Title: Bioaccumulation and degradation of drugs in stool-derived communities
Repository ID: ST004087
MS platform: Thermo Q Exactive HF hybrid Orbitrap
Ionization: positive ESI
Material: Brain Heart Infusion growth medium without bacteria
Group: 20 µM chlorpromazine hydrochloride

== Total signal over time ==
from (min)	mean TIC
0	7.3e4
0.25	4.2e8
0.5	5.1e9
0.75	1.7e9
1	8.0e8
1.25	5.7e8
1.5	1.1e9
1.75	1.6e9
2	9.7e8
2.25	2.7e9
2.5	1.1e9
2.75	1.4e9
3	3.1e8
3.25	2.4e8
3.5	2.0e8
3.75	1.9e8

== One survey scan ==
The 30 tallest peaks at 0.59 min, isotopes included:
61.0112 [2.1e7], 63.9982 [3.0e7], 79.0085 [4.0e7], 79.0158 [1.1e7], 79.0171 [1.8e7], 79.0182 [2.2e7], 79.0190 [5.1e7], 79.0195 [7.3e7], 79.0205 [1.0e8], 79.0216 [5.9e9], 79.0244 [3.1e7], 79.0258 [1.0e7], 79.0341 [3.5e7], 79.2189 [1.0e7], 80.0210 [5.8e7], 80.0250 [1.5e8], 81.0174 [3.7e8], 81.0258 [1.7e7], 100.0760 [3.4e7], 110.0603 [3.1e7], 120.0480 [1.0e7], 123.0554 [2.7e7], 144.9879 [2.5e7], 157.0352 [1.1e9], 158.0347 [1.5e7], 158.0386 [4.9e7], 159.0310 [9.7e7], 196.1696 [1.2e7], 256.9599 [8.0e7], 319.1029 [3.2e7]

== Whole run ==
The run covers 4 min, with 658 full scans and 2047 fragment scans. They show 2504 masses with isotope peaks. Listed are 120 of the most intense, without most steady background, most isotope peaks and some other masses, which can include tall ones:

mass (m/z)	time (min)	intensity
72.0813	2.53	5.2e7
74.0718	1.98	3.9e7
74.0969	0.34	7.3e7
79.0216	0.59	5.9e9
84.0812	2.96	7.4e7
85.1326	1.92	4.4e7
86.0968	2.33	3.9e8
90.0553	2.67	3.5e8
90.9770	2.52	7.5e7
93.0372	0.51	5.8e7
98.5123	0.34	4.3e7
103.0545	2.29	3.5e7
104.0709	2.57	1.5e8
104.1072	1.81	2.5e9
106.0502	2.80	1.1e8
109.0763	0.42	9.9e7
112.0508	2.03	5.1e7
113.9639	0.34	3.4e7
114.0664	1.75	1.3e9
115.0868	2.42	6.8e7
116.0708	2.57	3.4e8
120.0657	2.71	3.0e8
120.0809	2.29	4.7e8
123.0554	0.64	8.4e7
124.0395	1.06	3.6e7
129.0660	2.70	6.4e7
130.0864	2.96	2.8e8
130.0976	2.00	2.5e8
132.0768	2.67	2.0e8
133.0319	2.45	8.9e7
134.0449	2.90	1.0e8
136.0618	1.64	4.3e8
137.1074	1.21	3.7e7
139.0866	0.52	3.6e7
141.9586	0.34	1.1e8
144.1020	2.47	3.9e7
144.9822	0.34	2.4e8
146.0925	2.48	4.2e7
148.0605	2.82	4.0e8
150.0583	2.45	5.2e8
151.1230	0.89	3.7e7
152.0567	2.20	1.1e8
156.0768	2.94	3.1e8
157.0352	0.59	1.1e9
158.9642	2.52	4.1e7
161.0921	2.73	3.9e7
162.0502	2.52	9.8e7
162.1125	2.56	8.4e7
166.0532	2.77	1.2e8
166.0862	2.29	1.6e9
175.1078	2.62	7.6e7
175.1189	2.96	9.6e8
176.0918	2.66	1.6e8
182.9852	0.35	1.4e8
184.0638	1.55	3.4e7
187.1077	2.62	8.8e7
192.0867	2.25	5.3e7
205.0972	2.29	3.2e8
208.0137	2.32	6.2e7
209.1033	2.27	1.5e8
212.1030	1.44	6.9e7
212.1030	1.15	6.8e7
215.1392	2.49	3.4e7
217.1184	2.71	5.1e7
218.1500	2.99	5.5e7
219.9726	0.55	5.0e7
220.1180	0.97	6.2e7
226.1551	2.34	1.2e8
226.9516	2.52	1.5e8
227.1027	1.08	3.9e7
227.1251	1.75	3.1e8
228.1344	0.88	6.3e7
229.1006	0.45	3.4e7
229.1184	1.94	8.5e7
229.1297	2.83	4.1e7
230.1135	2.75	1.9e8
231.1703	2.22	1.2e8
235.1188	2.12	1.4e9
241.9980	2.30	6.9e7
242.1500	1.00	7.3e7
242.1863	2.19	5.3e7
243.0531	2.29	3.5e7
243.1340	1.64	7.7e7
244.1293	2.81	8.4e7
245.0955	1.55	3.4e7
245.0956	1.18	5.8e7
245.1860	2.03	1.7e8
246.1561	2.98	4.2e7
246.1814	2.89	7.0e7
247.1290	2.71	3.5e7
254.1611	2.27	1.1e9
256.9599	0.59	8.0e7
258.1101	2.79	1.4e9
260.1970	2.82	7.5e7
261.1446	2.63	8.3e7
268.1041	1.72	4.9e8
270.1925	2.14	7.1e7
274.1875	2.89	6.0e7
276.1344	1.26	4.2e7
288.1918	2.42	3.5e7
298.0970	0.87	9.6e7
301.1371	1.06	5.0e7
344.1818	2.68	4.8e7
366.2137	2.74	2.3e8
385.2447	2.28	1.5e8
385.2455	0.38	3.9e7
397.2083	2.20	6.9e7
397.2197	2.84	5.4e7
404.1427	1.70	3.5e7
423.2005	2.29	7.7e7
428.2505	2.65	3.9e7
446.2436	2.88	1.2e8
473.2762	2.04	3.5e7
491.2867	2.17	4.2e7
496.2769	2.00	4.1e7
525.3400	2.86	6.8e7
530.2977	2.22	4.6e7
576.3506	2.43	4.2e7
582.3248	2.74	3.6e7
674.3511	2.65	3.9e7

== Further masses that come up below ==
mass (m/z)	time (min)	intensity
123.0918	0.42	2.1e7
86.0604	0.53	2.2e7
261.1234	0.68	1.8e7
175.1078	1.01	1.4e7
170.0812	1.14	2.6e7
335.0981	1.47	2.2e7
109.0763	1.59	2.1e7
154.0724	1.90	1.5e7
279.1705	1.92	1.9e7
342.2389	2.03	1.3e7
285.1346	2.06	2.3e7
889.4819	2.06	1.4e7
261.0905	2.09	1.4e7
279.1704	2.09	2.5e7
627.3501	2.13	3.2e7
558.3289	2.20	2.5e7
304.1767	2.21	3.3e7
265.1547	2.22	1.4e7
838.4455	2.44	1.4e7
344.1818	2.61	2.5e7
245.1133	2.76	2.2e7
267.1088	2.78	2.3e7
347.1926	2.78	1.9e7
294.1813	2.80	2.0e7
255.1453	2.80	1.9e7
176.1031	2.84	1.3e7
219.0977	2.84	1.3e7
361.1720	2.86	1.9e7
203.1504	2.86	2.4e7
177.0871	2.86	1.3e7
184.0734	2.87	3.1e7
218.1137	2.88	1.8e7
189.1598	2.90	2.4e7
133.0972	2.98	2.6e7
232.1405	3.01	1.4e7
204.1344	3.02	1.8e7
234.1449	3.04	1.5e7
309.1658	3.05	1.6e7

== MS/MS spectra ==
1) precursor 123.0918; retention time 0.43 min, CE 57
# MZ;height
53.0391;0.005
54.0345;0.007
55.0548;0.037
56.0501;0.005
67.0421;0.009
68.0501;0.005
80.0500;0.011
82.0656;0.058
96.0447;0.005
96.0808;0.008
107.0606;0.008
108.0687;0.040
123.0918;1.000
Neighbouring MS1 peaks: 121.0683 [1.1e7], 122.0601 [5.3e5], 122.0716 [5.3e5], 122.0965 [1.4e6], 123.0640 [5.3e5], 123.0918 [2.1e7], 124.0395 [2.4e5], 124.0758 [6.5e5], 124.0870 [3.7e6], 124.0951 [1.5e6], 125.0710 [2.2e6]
[M+H]+ of 2,3,5-Trimethylpyrazine (C7H10N2); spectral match. Cc1cnc(C)c(C)n1.
Peaks:
  123.0918 = precursor
  108.0687 = C6H8N2+•
  96.0808 = C6H10N+ (loss of HCN)
  82.0656 = C5H8N+ (loss of C2H3N)
  80.0500 = C5H6N+ (loss of C2H5N)
  68.0501 = C4H6N+ (loss of C3H5N)
  56.0501 = C3H6N+ (loss of C4H5N)
  55.0548 = C4H7+ (loss of C3H4N2)
  54.0345 = C3H4N+ (loss of C4H7N)
  53.0391 = C4H5+ (loss of C3H6N2)

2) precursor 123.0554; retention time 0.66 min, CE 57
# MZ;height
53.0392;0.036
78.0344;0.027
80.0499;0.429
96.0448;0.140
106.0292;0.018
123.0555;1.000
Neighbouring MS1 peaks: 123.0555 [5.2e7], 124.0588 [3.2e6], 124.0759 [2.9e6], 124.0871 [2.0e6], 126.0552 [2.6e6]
Putatively Nicotinamide (C6H6N2O, [M+H]+): O=C(N)c1cccnc1. Class: Organoheterocyclic compounds / Pyridines and derivatives.
Peaks:
  123.0555 = precursor
  106.0292 = C6H4NO+ (loss of NH3)
  96.0448 = C5H6NO+ (loss of HCN)
  80.0499 = C5H6N+ (loss of HNCO)
  78.0344 = C5H4N+ (loss of CH3NO)
  53.0392 = C4H5+ (loss of C2H2N2O)

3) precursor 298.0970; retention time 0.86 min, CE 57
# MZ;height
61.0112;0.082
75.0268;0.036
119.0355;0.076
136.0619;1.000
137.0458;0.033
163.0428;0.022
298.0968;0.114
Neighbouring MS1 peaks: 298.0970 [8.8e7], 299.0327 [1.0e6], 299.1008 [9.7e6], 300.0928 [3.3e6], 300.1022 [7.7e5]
5'-methylthioadenosine, C11H15N5O3S, [M+H]+, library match (level 2). SMILES CSCC1OC(n2cnc3c(N)ncnc32)C(O)C1O.
Peaks:
  298.0968 = precursor
  137.0458 = C5H5N4O+
  136.0619 = C5H6N5+ protonated adenine
  119.0355 = C5H3N4+
  75.0268 = C3H7S+
  61.0112 = C2H5S+

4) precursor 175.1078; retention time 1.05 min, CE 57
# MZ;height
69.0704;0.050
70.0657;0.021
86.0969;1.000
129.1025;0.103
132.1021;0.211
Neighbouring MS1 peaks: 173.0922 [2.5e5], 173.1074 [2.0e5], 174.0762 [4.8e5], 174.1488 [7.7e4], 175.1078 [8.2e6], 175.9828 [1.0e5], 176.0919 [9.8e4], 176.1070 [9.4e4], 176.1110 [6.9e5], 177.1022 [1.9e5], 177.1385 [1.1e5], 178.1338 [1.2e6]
Tentatively 2-(carbamoylamino)-3-methylpentanoic acid, CCC(C)C(NC(N)=O)C(=O)O or a related isomer (C7H14N2O3, [M+H]+). Confidence 0.51. Likely class: Carboxylic acids and derivatives.
Chance of each structure for C7H14N2O3 [M+H]+:
  2-(carbamoylamino)-3-methylpentanoic acid, CCC(C)C(NC(N)=O)C(=O)O 0.40
  CC(C)CC(NC(N)=O)C(=O)O 0.04
  none of these 0.56
Peaks:
  132.1021 = C6H14NO2+ (loss of HNCO)
  129.1025 = C6H13N2O+ (loss of CH2O2)
  86.0969 = C5H12N+ (loss of C2H3NO3)
  69.0704 = C5H9+

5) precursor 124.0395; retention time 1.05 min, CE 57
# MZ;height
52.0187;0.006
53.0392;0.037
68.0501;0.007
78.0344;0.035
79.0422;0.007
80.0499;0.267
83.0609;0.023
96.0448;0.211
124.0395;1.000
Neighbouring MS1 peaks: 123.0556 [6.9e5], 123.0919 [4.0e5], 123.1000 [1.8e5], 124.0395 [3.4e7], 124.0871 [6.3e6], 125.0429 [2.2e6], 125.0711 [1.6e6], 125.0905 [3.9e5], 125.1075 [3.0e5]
Putatively nicotinic acid (C6H5NO2, [M+H]+): O=C(O)c1cccnc1 The isomer Isonicotinic acid (O=C(O)c1ccncc1) fits about as well.
Peaks:
  124.0395 = precursor
  96.0448 = C5H6NO+ (loss of CO)
  80.0499 = C5H6N+ (loss of CO2)
  78.0344 = C5H4N+ (loss of CH2O2)
  68.0501 = C4H6N+ (loss of C2O2)
  53.0392 = C4H5+ (loss of C2HNO2)
  52.0187 = C3H2N+ (loss of C3H4O2)

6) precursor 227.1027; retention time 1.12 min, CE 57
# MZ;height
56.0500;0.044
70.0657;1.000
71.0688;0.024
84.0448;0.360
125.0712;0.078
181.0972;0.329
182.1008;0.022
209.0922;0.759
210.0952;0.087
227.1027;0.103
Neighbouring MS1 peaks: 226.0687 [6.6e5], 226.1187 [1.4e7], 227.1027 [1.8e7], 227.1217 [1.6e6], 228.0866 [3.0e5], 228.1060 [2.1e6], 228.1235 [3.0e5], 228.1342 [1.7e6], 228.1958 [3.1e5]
Tentatively Cyclo(Pro-Glu), O=C(O)CCC1NC(=O)C2CCCN2C1=O or a related isomer (C10H14N2O4, [M+H]+). Confidence 0.63.
Peaks:
  227.1027 = precursor
  209.0922 = C10H13N2O3+ (loss of H2O)
  181.0972 = C9H13N2O2+ (loss of CH2O2)
  125.0712 = C6H9N2O+
  84.0448 = C4H6NO+
  70.0657 = C4H8N+
  56.0500 = C3H6N+

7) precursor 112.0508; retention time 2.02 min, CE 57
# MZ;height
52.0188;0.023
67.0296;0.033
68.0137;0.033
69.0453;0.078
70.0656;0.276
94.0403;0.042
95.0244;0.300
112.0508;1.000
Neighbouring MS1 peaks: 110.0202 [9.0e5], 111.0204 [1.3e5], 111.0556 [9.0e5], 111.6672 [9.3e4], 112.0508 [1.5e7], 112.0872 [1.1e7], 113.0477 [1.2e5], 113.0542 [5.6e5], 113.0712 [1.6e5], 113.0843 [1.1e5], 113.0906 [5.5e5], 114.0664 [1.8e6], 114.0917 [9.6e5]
[M+H]+ of C4H5N3O, probably Cytosine, N=c1ccnc(O)[nH]1. Confidence 0.81.
Chance of each structure for C4H5N3O [M+H]+:
  Cytosine, N=c1ccnc(O)[nH]1 0.81
  none of these 0.19
Peaks:
  112.0508 = precursor
  95.0244 = C4H3N2O+ (loss of NH3)
  94.0403 = C4H4N3+ (loss of H2O)
  69.0453 = C3H5N2+ (loss of HNCO)
  68.0137 = C3H2NO+ (loss of CH4N2)
  67.0296 = C3H3N2+ (loss of CH3NO)
  52.0188 = C3H2N+ (loss of CH4N2O)

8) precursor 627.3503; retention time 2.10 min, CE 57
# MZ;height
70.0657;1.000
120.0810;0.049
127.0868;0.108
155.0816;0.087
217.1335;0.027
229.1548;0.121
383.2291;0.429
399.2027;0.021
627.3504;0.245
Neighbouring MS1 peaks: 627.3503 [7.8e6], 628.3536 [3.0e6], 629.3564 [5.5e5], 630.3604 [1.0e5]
[M+H]+ of C32H46N6O7; probably Isoleucine, L-prolyl-phenylalanyl-prolylglycyl-prolyl-, CCC(C)C(NC(=O)C1CCCN1C(=O)CNC(=O)C1CCCN1C(=O)C(Cc1ccccc1)NC(=O)C1CCCN1)C(=O)O or a near isomer. Confidence 0.73. Likely class: Polypeptides.
Peaks:
  627.3504 = precursor
  383.2291 = C18H31N4O5+
  229.1548 = C11H21N2O3+
  155.0816 = C7H11N2O2+
  127.0868 = C6H11N2O+
  120.0810 = C8H10N+
  70.0657 = C4H8N+

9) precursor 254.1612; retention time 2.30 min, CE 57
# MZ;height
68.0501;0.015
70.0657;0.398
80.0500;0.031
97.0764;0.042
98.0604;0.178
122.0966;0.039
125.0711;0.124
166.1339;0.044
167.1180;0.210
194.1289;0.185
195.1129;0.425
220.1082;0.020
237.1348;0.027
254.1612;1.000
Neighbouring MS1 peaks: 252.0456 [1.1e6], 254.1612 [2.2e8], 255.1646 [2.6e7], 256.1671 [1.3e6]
Tentatively Verpacamide A, NC(N)=NCCCC1NC(=O)C2CCCN2C1=O or a related isomer (C11H19N5O2, [M+H]+). Confidence 0.68. Likely class: Carboxylic acids and derivatives.
Peaks:
  254.1612 = precursor
  237.1348 = C11H17N4O2+ (loss of NH3)
  195.1129 = C10H15N2O2+ (loss of CH5N3)
  194.1289 = C10H16N3O+ (loss of CH4N2O)
  167.1180 = C9H15N2O+ (loss of C2H5N3O)
  166.1339 = C9H16N3+ (loss of C2H4N2O2)
  125.0711 = C6H9N2O+
  122.0966 = C8H12N+
  98.0604 = C5H8NO+
  97.0764 = C5H9N2+
  80.0500 = C5H6N+
  70.0657 = C4H8N+

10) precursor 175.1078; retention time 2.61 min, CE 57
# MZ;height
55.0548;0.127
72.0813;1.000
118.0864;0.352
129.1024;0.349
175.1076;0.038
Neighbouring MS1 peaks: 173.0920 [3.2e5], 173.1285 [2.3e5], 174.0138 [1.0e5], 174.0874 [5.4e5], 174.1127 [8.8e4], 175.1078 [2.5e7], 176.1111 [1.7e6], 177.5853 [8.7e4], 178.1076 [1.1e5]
[M+H]+ of Gly-Val (C7H14N2O3); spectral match. CC(C)C(N=C(O)CN)C(=O)O.
Peaks:
  175.1076 = precursor
  129.1024 = C6H13N2O+ (loss of CH2O2)
  118.0864 = C5H12NO2+ (loss of C2H3NO)
  72.0813 = C4H10N+ valine immonium
  55.0548 = C4H7+

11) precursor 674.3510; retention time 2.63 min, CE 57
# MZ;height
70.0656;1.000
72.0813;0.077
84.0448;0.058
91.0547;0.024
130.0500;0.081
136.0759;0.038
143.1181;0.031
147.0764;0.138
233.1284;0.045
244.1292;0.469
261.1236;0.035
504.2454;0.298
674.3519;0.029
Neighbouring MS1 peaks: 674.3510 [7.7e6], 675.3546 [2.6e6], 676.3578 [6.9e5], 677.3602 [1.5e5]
Tentatively CC(N)C(=O)NC(C(=O)N1CCCC1C(=O)NC(Cc1ccc(O)cc1)C(=O)N1CCCC1C(=O)NC(CCC(N)=O)C(=O)O)C(C)C or a related isomer (C32H47N7O9, [M+H]+). Confidence 0.55. Likely class: Carboxylic acids and derivatives.
Peaks:
  674.3519 = precursor
  504.2454 = C24H34N5O7+
  244.1292 = C10H18N3O4+
  233.1284 = C13H17N2O2+
  147.0764 = C5H11N2O3+
  130.0500 = C5H8NO3+
  84.0448 = C4H6NO+
  72.0813 = C4H10N+
  70.0656 = C4H8N+

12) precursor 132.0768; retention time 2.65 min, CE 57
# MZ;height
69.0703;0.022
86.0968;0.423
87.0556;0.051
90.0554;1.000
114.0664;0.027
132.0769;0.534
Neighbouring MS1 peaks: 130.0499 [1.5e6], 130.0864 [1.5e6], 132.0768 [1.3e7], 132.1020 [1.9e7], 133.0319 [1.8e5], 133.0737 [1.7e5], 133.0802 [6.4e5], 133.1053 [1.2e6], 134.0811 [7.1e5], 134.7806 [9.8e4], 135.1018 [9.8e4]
[M+H]+ of C4H9N3O2, probably Creatine, CN(CC(=O)O)C(=N)N. Confidence 0.89. Likely class: Carboxylic acids and derivatives. The spectrum may be mixed.
Chance of each structure for C4H9N3O2 [M+H]+:
  Creatine, CN(CC(=O)O)C(=N)N 0.89
  none of these 0.11
Peaks:
  132.0769 = precursor
  90.0554 = C3H8NO2+ (loss of CH2N2)
  87.0556 = C3H7N2O+ (loss of CH3NO)

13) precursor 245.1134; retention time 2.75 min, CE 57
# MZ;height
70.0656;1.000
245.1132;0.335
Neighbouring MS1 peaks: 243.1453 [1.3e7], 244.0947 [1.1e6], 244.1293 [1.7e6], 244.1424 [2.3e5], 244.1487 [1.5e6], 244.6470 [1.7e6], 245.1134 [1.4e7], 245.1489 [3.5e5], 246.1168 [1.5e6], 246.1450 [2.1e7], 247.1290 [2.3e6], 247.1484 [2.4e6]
[M+H]+ of C10H16N2O5; probably Prolylglutamic acid, O=C(O)CCC(NC(=O)C1CCCN1)C(=O)O or a near isomer. Confidence 0.80. Likely class: Carboxylic acids and derivatives.
Peaks:
  245.1132 = precursor
  70.0656 = C4H8N+

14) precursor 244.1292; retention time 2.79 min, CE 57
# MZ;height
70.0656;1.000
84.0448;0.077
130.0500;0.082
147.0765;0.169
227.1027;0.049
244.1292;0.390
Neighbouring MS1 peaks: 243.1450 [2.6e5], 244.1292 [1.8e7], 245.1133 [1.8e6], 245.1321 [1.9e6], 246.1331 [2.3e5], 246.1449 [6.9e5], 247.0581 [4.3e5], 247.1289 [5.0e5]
[M+H]+ of C10H17N3O4; probably Pro-Gln, NC(=O)CCC(NC(=O)C1CCCN1)C(=O)O or a near isomer. Confidence 0.83. Likely class: Carboxylic acids and derivatives.
Peaks:
  244.1292 = precursor
  227.1027 = C10H15N2O4+ (loss of NH3)
  147.0765 = C5H11N2O3+ (loss of C5H7NO)
  130.0500 = C5H8NO3+
  84.0448 = C4H6NO+
  70.0656 = C4H8N+

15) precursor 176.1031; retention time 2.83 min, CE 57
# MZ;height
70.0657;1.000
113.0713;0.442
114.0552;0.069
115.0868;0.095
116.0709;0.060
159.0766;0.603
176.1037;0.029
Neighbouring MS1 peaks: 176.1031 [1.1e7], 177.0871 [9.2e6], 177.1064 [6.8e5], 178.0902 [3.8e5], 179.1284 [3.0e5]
Putatively Citrulline (C6H13N3O3, [M+H]+): NC(=O)NCCCC(N)C(=O)O.
Peaks:
  176.1037 = precursor
  159.0766 = C6H11N2O3+ (loss of NH3)
  116.0709 = C5H10NO2+ (loss of CH4N2O)
  115.0868 = C5H11N2O+ (loss of CH3NO2)
  114.0552 = C5H8NO2+ (loss of CH6N2O)
  113.0713 = C5H9N2O+ (loss of CH5NO2)
  70.0657 = C4H8N+

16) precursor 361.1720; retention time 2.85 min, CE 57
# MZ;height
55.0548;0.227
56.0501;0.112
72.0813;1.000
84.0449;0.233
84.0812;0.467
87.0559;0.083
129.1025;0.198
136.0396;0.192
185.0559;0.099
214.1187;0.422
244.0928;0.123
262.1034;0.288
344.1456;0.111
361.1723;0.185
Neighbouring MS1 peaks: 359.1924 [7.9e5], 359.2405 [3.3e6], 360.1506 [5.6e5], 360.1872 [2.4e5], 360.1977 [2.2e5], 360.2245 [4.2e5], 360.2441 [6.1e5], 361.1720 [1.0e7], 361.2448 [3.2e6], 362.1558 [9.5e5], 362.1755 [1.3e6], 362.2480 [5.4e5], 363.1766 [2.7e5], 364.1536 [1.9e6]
Tentatively Val-Asn-Glu, CC(C)C(N)C(=O)NC(CC(N)=O)C(=O)NC(CCC(=O)O)C(=O)O or a related isomer (C14H24N4O7, [M+H]+). Confidence 0.59.
Peaks:
  361.1723 = precursor
  344.1456 = C14H22N3O7+ (loss of NH3)
  262.1034 = C9H16N3O6+ (loss of C5H9NO)
  244.0928 = C9H14N3O5+
  214.1187 = C9H16N3O3+
  185.0559 = C7H9N2O4+
  136.0396 = C7H6NO2+
  129.1025 = C6H13N2O+
  87.0559 = C3H7N2O+
  84.0812 = C5H10N+
  84.0449 = C4H6NO+
  72.0813 = C4H10N+
  56.0501 = C3H6N+
  55.0548 = C4H7+

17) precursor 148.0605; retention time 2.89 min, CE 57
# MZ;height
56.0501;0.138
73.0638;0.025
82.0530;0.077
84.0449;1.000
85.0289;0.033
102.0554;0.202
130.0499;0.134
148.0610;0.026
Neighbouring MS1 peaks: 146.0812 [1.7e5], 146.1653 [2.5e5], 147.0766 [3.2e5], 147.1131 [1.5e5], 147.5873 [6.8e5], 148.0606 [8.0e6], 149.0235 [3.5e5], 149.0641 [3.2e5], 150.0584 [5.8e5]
glutamic acid, C5H9NO4, [M+H]+, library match (level 2). SMILES OC(=O)CCC(N)C(=O)O.
Peaks:
  148.0610 = precursor
  130.0499 = C5H8NO3+ (loss of H2O)
  102.0554 = C4H8NO2+ (loss of CH2O2)
  85.0289 = C4H5O2+ (loss of CH5NO2)
  84.0449 = C4H6NO+ (loss of CH2O2 + H2O)
  56.0501 = C3H6N+ (loss of C2H4O4)

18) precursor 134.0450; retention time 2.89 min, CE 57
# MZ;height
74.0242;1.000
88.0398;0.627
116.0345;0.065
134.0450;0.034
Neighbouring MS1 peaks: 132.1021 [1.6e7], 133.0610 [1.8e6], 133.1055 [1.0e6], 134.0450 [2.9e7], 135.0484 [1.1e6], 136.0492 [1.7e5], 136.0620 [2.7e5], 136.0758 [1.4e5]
[M+H]+ of C4H7NO4: Aspartic acid, NC(CC(=O)O)C(=O)O. Confidence 0.97. Likely class: Carboxylic acids and derivatives.
Chance of each structure for C4H7NO4 [M+H]+:
  Aspartic acid, NC(CC(=O)O)C(=O)O 0.97
  none of these 0.03
Peaks:
  134.0450 = precursor
  116.0345 = C4H6NO3+ (loss of H2O)
  88.0398 = C3H6NO2+ (loss of CH2O2)
  74.0242 = C2H4NO2+ (loss of C2H4O2)

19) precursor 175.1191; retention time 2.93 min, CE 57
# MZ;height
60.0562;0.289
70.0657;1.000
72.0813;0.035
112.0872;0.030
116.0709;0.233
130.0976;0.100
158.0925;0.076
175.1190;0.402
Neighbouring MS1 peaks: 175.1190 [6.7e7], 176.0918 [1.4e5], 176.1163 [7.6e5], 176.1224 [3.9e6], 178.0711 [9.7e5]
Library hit: Arginine; C6H14N4O2; [M+H]+; N=C(N)NCCCC(N)C(=O)O. Compound class: Organic acids and derivatives / Carboxylic acids and derivatives.
Peaks:
  175.1190 = precursor
  158.0925 = C6H12N3O2+ (loss of NH3)
  130.0976 = C5H12N3O+ (loss of CH3NO)
  116.0709 = C5H10NO2+ (loss of CH5N3)
  112.0872 = C5H10N3+ (loss of CH5NO2)
  72.0813 = C4H10N+
  70.0657 = C4H8N+

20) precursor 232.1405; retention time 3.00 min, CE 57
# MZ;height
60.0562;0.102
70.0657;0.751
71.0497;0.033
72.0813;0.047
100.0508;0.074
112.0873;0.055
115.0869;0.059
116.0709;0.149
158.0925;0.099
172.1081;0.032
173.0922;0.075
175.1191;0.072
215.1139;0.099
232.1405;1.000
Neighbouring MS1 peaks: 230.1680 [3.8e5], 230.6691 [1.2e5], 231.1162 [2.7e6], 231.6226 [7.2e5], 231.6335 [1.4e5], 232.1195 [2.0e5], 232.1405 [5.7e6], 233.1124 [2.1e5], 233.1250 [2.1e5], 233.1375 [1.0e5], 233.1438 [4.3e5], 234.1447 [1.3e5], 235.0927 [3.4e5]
Tentatively Gly-Arg, N=C(N)NCCCC(NC(=O)CN)C(=O)O or a related isomer (C8H17N5O3, [M+H]+). Confidence 0.66. Likely class: Carboxylic acids and derivatives.
Peaks:
  232.1405 = precursor
  215.1139 = C8H15N4O3+ (loss of NH3)
  175.1191 = C6H15N4O2+ (loss of C2H3NO)
  173.0922 = C7H13N2O3+ (loss of CH5N3)
  172.1081 = C7H14N3O2+ (loss of CH4N2O)
  158.0925 = C6H12N3O2+ (loss of C2H6N2O)
  116.0709 = C5H10NO2+
  115.0869 = C5H11N2O+
  112.0873 = C5H10N3+
  100.0508 = C3H6N3O+
  72.0813 = C4H10N+
  71.0497 = C4H7O+
  70.0657 = C4H8N+

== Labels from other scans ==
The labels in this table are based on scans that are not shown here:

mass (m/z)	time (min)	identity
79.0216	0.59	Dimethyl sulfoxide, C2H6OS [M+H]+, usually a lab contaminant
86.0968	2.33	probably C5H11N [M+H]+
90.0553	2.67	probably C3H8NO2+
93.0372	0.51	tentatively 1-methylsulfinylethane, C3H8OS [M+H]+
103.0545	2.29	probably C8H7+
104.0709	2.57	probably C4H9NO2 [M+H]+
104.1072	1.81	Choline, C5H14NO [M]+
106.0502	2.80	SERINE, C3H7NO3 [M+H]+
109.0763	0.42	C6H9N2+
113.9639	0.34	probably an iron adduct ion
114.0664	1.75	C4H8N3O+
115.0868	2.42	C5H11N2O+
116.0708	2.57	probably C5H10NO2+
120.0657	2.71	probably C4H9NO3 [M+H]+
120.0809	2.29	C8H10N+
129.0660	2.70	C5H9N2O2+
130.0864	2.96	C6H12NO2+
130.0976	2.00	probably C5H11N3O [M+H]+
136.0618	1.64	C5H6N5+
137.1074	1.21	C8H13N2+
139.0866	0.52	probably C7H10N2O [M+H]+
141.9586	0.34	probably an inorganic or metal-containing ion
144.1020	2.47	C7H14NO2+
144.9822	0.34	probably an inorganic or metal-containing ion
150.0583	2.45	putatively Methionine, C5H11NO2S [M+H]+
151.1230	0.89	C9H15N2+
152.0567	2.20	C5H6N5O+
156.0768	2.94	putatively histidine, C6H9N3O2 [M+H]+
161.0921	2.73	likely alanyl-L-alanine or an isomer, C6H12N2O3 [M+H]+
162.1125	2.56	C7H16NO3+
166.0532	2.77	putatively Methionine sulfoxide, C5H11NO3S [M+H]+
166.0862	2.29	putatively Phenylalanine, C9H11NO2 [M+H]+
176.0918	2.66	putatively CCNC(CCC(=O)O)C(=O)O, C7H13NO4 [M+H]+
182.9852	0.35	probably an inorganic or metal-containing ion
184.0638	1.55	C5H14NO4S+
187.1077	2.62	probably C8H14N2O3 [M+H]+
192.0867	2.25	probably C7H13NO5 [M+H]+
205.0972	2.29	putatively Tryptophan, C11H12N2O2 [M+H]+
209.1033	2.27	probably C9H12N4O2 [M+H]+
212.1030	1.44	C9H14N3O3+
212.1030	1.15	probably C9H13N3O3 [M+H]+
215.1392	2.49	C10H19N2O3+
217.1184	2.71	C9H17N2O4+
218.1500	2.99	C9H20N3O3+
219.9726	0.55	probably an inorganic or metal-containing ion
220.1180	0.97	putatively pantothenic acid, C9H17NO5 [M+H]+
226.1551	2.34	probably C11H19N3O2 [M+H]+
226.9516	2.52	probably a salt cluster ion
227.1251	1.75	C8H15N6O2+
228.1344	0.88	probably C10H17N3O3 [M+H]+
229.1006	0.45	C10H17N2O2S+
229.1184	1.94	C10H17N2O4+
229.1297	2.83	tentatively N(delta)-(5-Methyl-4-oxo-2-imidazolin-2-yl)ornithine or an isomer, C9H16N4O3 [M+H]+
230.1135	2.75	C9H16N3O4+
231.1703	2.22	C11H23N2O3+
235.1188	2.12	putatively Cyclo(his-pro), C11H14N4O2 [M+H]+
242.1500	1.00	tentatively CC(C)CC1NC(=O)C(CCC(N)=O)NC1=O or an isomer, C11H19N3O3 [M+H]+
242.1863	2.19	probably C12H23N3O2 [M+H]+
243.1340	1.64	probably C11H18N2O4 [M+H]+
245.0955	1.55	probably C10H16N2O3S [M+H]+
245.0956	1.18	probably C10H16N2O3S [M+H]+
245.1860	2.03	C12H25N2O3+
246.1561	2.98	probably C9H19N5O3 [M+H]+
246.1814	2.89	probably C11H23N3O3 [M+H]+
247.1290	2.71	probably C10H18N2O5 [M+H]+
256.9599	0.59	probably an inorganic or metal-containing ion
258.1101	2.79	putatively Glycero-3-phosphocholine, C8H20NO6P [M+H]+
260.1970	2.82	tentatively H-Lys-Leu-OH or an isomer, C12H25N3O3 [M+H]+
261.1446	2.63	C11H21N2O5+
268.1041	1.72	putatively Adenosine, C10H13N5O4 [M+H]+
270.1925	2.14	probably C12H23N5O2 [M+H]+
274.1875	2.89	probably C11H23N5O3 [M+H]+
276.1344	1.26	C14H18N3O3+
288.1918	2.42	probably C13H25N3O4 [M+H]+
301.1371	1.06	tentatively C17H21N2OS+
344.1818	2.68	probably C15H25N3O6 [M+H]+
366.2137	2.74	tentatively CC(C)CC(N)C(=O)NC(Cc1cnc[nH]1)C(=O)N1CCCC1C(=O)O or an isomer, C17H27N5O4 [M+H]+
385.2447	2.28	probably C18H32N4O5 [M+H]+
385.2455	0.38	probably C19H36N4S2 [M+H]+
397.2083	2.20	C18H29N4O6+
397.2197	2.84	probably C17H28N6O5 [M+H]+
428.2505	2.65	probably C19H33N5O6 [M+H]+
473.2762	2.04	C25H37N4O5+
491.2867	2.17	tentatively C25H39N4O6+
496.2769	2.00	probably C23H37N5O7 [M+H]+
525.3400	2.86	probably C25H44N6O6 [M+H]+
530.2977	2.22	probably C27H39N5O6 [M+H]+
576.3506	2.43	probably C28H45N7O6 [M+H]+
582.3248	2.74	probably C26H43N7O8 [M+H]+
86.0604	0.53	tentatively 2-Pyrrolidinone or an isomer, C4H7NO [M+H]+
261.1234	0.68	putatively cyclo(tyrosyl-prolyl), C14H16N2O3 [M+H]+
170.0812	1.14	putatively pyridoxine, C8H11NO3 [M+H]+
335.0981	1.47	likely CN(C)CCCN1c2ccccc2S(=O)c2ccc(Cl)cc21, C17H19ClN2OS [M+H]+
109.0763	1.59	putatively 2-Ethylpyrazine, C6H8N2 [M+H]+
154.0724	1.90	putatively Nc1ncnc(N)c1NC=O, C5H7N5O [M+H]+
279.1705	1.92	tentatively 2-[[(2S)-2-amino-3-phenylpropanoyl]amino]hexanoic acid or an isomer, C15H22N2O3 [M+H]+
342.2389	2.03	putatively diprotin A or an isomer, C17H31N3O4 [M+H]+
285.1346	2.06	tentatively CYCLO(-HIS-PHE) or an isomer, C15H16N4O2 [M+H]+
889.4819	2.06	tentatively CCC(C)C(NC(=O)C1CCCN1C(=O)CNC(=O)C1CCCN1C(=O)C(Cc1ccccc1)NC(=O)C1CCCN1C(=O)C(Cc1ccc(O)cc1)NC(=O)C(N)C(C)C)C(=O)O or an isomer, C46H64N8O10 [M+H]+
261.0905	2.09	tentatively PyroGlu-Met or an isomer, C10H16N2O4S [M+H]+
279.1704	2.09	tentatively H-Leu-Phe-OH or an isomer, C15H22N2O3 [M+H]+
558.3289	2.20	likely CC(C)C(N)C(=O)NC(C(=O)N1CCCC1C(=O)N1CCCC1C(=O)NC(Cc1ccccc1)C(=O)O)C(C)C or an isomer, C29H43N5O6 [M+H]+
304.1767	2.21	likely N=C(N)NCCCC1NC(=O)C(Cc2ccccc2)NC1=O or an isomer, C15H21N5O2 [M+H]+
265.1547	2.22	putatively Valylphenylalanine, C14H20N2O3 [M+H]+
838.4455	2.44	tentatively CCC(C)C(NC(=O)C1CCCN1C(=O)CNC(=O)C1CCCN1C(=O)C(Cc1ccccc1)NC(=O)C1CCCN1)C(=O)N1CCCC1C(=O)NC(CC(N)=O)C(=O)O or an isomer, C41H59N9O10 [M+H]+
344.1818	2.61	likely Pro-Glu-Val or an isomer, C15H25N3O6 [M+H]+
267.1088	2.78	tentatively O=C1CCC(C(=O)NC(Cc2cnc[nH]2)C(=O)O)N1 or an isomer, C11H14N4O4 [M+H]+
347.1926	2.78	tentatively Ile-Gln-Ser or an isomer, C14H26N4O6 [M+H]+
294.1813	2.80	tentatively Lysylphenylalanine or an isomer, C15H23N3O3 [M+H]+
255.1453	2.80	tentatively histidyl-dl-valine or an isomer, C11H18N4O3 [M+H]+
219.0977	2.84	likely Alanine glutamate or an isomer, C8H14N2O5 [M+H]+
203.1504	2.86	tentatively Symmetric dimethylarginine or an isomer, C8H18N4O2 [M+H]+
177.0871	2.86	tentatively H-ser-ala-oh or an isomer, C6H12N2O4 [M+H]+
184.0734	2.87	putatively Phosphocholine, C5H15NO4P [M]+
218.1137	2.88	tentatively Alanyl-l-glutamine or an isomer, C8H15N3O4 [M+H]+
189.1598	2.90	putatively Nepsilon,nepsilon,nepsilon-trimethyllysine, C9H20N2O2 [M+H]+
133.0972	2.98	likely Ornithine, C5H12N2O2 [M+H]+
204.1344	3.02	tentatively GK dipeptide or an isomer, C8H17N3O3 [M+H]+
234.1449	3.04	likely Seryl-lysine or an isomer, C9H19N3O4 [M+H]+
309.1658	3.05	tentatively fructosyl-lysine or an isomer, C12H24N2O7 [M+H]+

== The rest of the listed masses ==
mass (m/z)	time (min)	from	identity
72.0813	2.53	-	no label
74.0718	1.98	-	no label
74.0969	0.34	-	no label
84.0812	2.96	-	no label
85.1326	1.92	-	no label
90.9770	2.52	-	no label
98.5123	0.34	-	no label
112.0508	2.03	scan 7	likely Cytosine, C4H5N3O [M+H]+
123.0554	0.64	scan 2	putatively Nicotinamide, C6H6N2O [M+H]+
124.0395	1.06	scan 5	putatively nicotinic acid or an isomer, C6H5NO2 [M+H]+
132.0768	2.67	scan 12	likely Creatine, C4H9N3O2 [M+H]+ (the spectrum may be mixed)
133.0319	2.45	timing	probably [M+H-NH3]+ of the molecule that gives 150.0583 (putatively Methionine)
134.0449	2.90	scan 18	Aspartic acid, C4H7NO4 [M+H]+
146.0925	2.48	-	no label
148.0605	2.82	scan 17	putatively glutamic acid, C5H9NO4 [M+H]+
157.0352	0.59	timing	probably [2M+H]+ of the molecule that gives 79.0216 (Dimethyl sulfoxide), usually a lab contaminant
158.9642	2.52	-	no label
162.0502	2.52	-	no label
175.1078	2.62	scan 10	putatively Gly-Val, C7H14N2O3 [M+H]+
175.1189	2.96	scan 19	putatively Arginine, C6H14N4O2 [M+H]+
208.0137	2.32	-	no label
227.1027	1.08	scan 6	tentatively Cyclo(Pro-Glu) or an isomer, C10H14N2O4 [M+H]+
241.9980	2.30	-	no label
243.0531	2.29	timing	probably [M+K]+ of the molecule that gives 205.0972 (putatively Tryptophan)
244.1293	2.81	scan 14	likely Pro-Gln or an isomer, C10H17N3O4 [M+H]+
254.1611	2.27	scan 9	tentatively Verpacamide A or an isomer, C11H19N5O2 [M+H]+
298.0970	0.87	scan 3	putatively 5'-methylthioadenosine, C11H15N5O3S [M+H]+
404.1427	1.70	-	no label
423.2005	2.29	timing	probably [M+K]+ of the molecule that gives 385.2447 (C18H32N4O5)
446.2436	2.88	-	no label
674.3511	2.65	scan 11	tentatively CC(N)C(=O)NC(C(=O)N1CCCC1C(=O)NC(Cc1ccc(O)cc1)C(=O)N1CCCC1C(=O)NC(CCC(N)=O)C(=O)O)C(C)C or an isomer, C32H47N7O9 [M+H]+
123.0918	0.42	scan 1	putatively 2,3,5-Trimethylpyrazine, C7H10N2 [M+H]+
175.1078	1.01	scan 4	tentatively 2-(carbamoylamino)-3-methylpentanoic acid or an isomer, C7H14N2O3 [M+H]+
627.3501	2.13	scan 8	likely Isoleucine, L-prolyl-phenylalanyl-prolylglycyl-prolyl- or an isomer, C32H46N6O7 [M+H]+
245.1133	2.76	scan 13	likely Prolylglutamic acid or an isomer, C10H16N2O5 [M+H]+
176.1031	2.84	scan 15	putatively Citrulline, C6H13N3O3 [M+H]+
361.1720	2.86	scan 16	tentatively Val-Asn-Glu or an isomer, C14H24N4O7 [M+H]+
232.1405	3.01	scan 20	tentatively Gly-Arg or an isomer, C8H17N5O3 [M+H]+

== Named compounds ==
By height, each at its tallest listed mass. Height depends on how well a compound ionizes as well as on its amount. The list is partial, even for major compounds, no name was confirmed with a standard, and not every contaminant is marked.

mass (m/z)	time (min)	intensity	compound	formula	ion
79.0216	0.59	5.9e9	Dimethyl sulfoxide, usually a lab contaminant	C2H6OS	[M+H]+
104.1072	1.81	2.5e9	Choline	C5H14NO	[M]+
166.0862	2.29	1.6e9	putatively Phenylalanine	C9H11NO2	[M+H]+
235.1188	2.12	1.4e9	putatively Cyclo(his-pro)	C11H14N4O2	[M+H]+
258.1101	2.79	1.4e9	putatively Glycero-3-phosphocholine	C8H20NO6P	[M+H]+
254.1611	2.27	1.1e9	tentatively Verpacamide A or an isomer	C11H19N5O2	[M+H]+
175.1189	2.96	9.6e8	putatively Arginine	C6H14N4O2	[M+H]+
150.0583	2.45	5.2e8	putatively Methionine	C5H11NO2S	[M+H]+
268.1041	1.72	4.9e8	putatively Adenosine	C10H13N5O4	[M+H]+
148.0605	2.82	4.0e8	putatively glutamic acid	C5H9NO4	[M+H]+
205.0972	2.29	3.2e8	putatively Tryptophan	C11H12N2O2	[M+H]+
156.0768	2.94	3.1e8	putatively histidine	C6H9N3O2	[M+H]+
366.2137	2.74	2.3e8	tentatively CC(C)CC(N)C(=O)NC(Cc1cnc[nH]1)C(=O)N1CCCC1C(=O)O or an isomer	C17H27N5O4	[M+H]+
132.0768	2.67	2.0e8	likely Creatine (the spectrum may be mixed)	C4H9N3O2	[M+H]+
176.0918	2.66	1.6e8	putatively CCNC(CCC(=O)O)C(=O)O	C7H13NO4	[M+H]+
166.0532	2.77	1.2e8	putatively Methionine sulfoxide	C5H11NO3S	[M+H]+
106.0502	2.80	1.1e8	SERINE	C3H7NO3	[M+H]+
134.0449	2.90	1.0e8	Aspartic acid	C4H7NO4	[M+H]+
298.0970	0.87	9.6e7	putatively 5'-methylthioadenosine	C11H15N5O3S	[M+H]+
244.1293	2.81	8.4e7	likely Pro-Gln or an isomer	C10H17N3O4	[M+H]+
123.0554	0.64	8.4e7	putatively Nicotinamide	C6H6N2O	[M+H]+
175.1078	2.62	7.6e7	putatively Gly-Val	C7H14N2O3	[M+H]+
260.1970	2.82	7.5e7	tentatively H-Lys-Leu-OH or an isomer	C12H25N3O3	[M+H]+
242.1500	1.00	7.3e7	tentatively CC(C)CC1NC(=O)C(CCC(N)=O)NC1=O or an isomer	C11H19N3O3	[M+H]+
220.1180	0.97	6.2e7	putatively pantothenic acid	C9H17NO5	[M+H]+
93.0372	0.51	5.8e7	tentatively 1-methylsulfinylethane	C3H8OS	[M+H]+
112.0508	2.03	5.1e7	likely Cytosine	C4H5N3O	[M+H]+
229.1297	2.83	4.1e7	tentatively N(delta)-(5-Methyl-4-oxo-2-imidazolin-2-yl)ornithine or an isomer	C9H16N4O3	[M+H]+
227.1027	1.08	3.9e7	tentatively Cyclo(Pro-Glu) or an isomer	C10H14N2O4	[M+H]+
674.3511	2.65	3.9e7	tentatively CC(N)C(=O)NC(C(=O)N1CCCC1C(=O)NC(Cc1ccc(O)cc1)C(=O)N1CCCC1C(=O)NC(CCC(N)=O)C(=O)O)C(C)C or an isomer	C32H47N7O9	[M+H]+
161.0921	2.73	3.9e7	likely alanyl-L-alanine or an isomer	C6H12N2O3	[M+H]+
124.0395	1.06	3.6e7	putatively nicotinic acid or an isomer	C6H5NO2	[M+H]+
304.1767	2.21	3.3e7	likely N=C(N)NCCCC1NC(=O)C(Cc2ccccc2)NC1=O or an isomer	C15H21N5O2	[M+H]+
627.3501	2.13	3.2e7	likely Isoleucine, L-prolyl-phenylalanyl-prolylglycyl-prolyl- or an isomer	C32H46N6O7	[M+H]+
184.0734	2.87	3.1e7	putatively Phosphocholine	C5H15NO4P	[M]+
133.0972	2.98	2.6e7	likely Ornithine	C5H12N2O2	[M+H]+
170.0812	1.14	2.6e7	putatively pyridoxine	C8H11NO3	[M+H]+
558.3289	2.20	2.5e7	likely CC(C)C(N)C(=O)NC(C(=O)N1CCCC1C(=O)N1CCCC1C(=O)NC(Cc1ccccc1)C(=O)O)C(C)C or an isomer	C29H43N5O6	[M+H]+
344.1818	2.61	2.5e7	likely Pro-Glu-Val or an isomer	C15H25N3O6	[M+H]+
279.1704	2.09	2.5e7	tentatively H-Leu-Phe-OH or an isomer	C15H22N2O3	[M+H]+
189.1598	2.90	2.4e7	putatively Nepsilon,nepsilon,nepsilon-trimethyllysine	C9H20N2O2	[M+H]+
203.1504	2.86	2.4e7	tentatively Symmetric dimethylarginine or an isomer	C8H18N4O2	[M+H]+
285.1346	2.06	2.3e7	tentatively CYCLO(-HIS-PHE) or an isomer	C15H16N4O2	[M+H]+
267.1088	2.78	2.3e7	tentatively O=C1CCC(C(=O)NC(Cc2cnc[nH]2)C(=O)O)N1 or an isomer	C11H14N4O4	[M+H]+
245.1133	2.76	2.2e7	likely Prolylglutamic acid or an isomer	C10H16N2O5	[M+H]+
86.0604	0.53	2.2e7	tentatively 2-Pyrrolidinone or an isomer	C4H7NO	[M+H]+
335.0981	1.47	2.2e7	likely CN(C)CCCN1c2ccccc2S(=O)c2ccc(Cl)cc21	C17H19ClN2OS	[M+H]+
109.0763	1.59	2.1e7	putatively 2-Ethylpyrazine	C6H8N2	[M+H]+
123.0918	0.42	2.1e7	putatively 2,3,5-Trimethylpyrazine	C7H10N2	[M+H]+
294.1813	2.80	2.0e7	tentatively Lysylphenylalanine or an isomer	C15H23N3O3	[M+H]+
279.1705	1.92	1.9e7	tentatively 2-[[(2S)-2-amino-3-phenylpropanoyl]amino]hexanoic acid or an isomer	C15H22N2O3	[M+H]+
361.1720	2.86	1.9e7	tentatively Val-Asn-Glu or an isomer	C14H24N4O7	[M+H]+
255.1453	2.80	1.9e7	tentatively histidyl-dl-valine or an isomer	C11H18N4O3	[M+H]+
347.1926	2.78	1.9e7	tentatively Ile-Gln-Ser or an isomer	C14H26N4O6	[M+H]+
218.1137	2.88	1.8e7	tentatively Alanyl-l-glutamine or an isomer	C8H15N3O4	[M+H]+
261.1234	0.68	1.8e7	putatively cyclo(tyrosyl-prolyl)	C14H16N2O3	[M+H]+
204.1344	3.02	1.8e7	tentatively GK dipeptide or an isomer	C8H17N3O3	[M+H]+
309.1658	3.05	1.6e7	tentatively fructosyl-lysine or an isomer	C12H24N2O7	[M+H]+
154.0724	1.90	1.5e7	putatively Nc1ncnc(N)c1NC=O	C5H7N5O	[M+H]+
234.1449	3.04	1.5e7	likely Seryl-lysine or an isomer	C9H19N3O4	[M+H]+
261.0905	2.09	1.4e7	tentatively PyroGlu-Met or an isomer	C10H16N2O4S	[M+H]+
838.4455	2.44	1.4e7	tentatively CCC(C)C(NC(=O)C1CCCN1C(=O)CNC(=O)C1CCCN1C(=O)C(Cc1ccccc1)NC(=O)C1CCCN1)C(=O)N1CCCC1C(=O)NC(CC(N)=O)C(=O)O or an isomer	C41H59N9O10	[M+H]+
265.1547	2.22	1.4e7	putatively Valylphenylalanine	C14H20N2O3	[M+H]+
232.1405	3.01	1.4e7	tentatively Gly-Arg or an isomer	C8H17N5O3	[M+H]+
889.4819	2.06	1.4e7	tentatively CCC(C)C(NC(=O)C1CCCN1C(=O)CNC(=O)C1CCCN1C(=O)C(Cc1ccccc1)NC(=O)C1CCCN1C(=O)C(Cc1ccc(O)cc1)NC(=O)C(N)C(C)C)C(=O)O or an isomer	C46H64N8O10	[M+H]+
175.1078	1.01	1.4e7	tentatively 2-(carbamoylamino)-3-methylpentanoic acid or an isomer	C7H14N2O3	[M+H]+
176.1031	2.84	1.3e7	putatively Citrulline	C6H13N3O3	[M+H]+
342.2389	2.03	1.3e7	putatively diprotin A or an isomer	C17H31N3O4	[M+H]+
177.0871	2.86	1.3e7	tentatively H-ser-ala-oh or an isomer	C6H12N2O4	[M+H]+
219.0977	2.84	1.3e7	likely Alanine glutamate or an isomer	C8H14N2O5	[M+H]+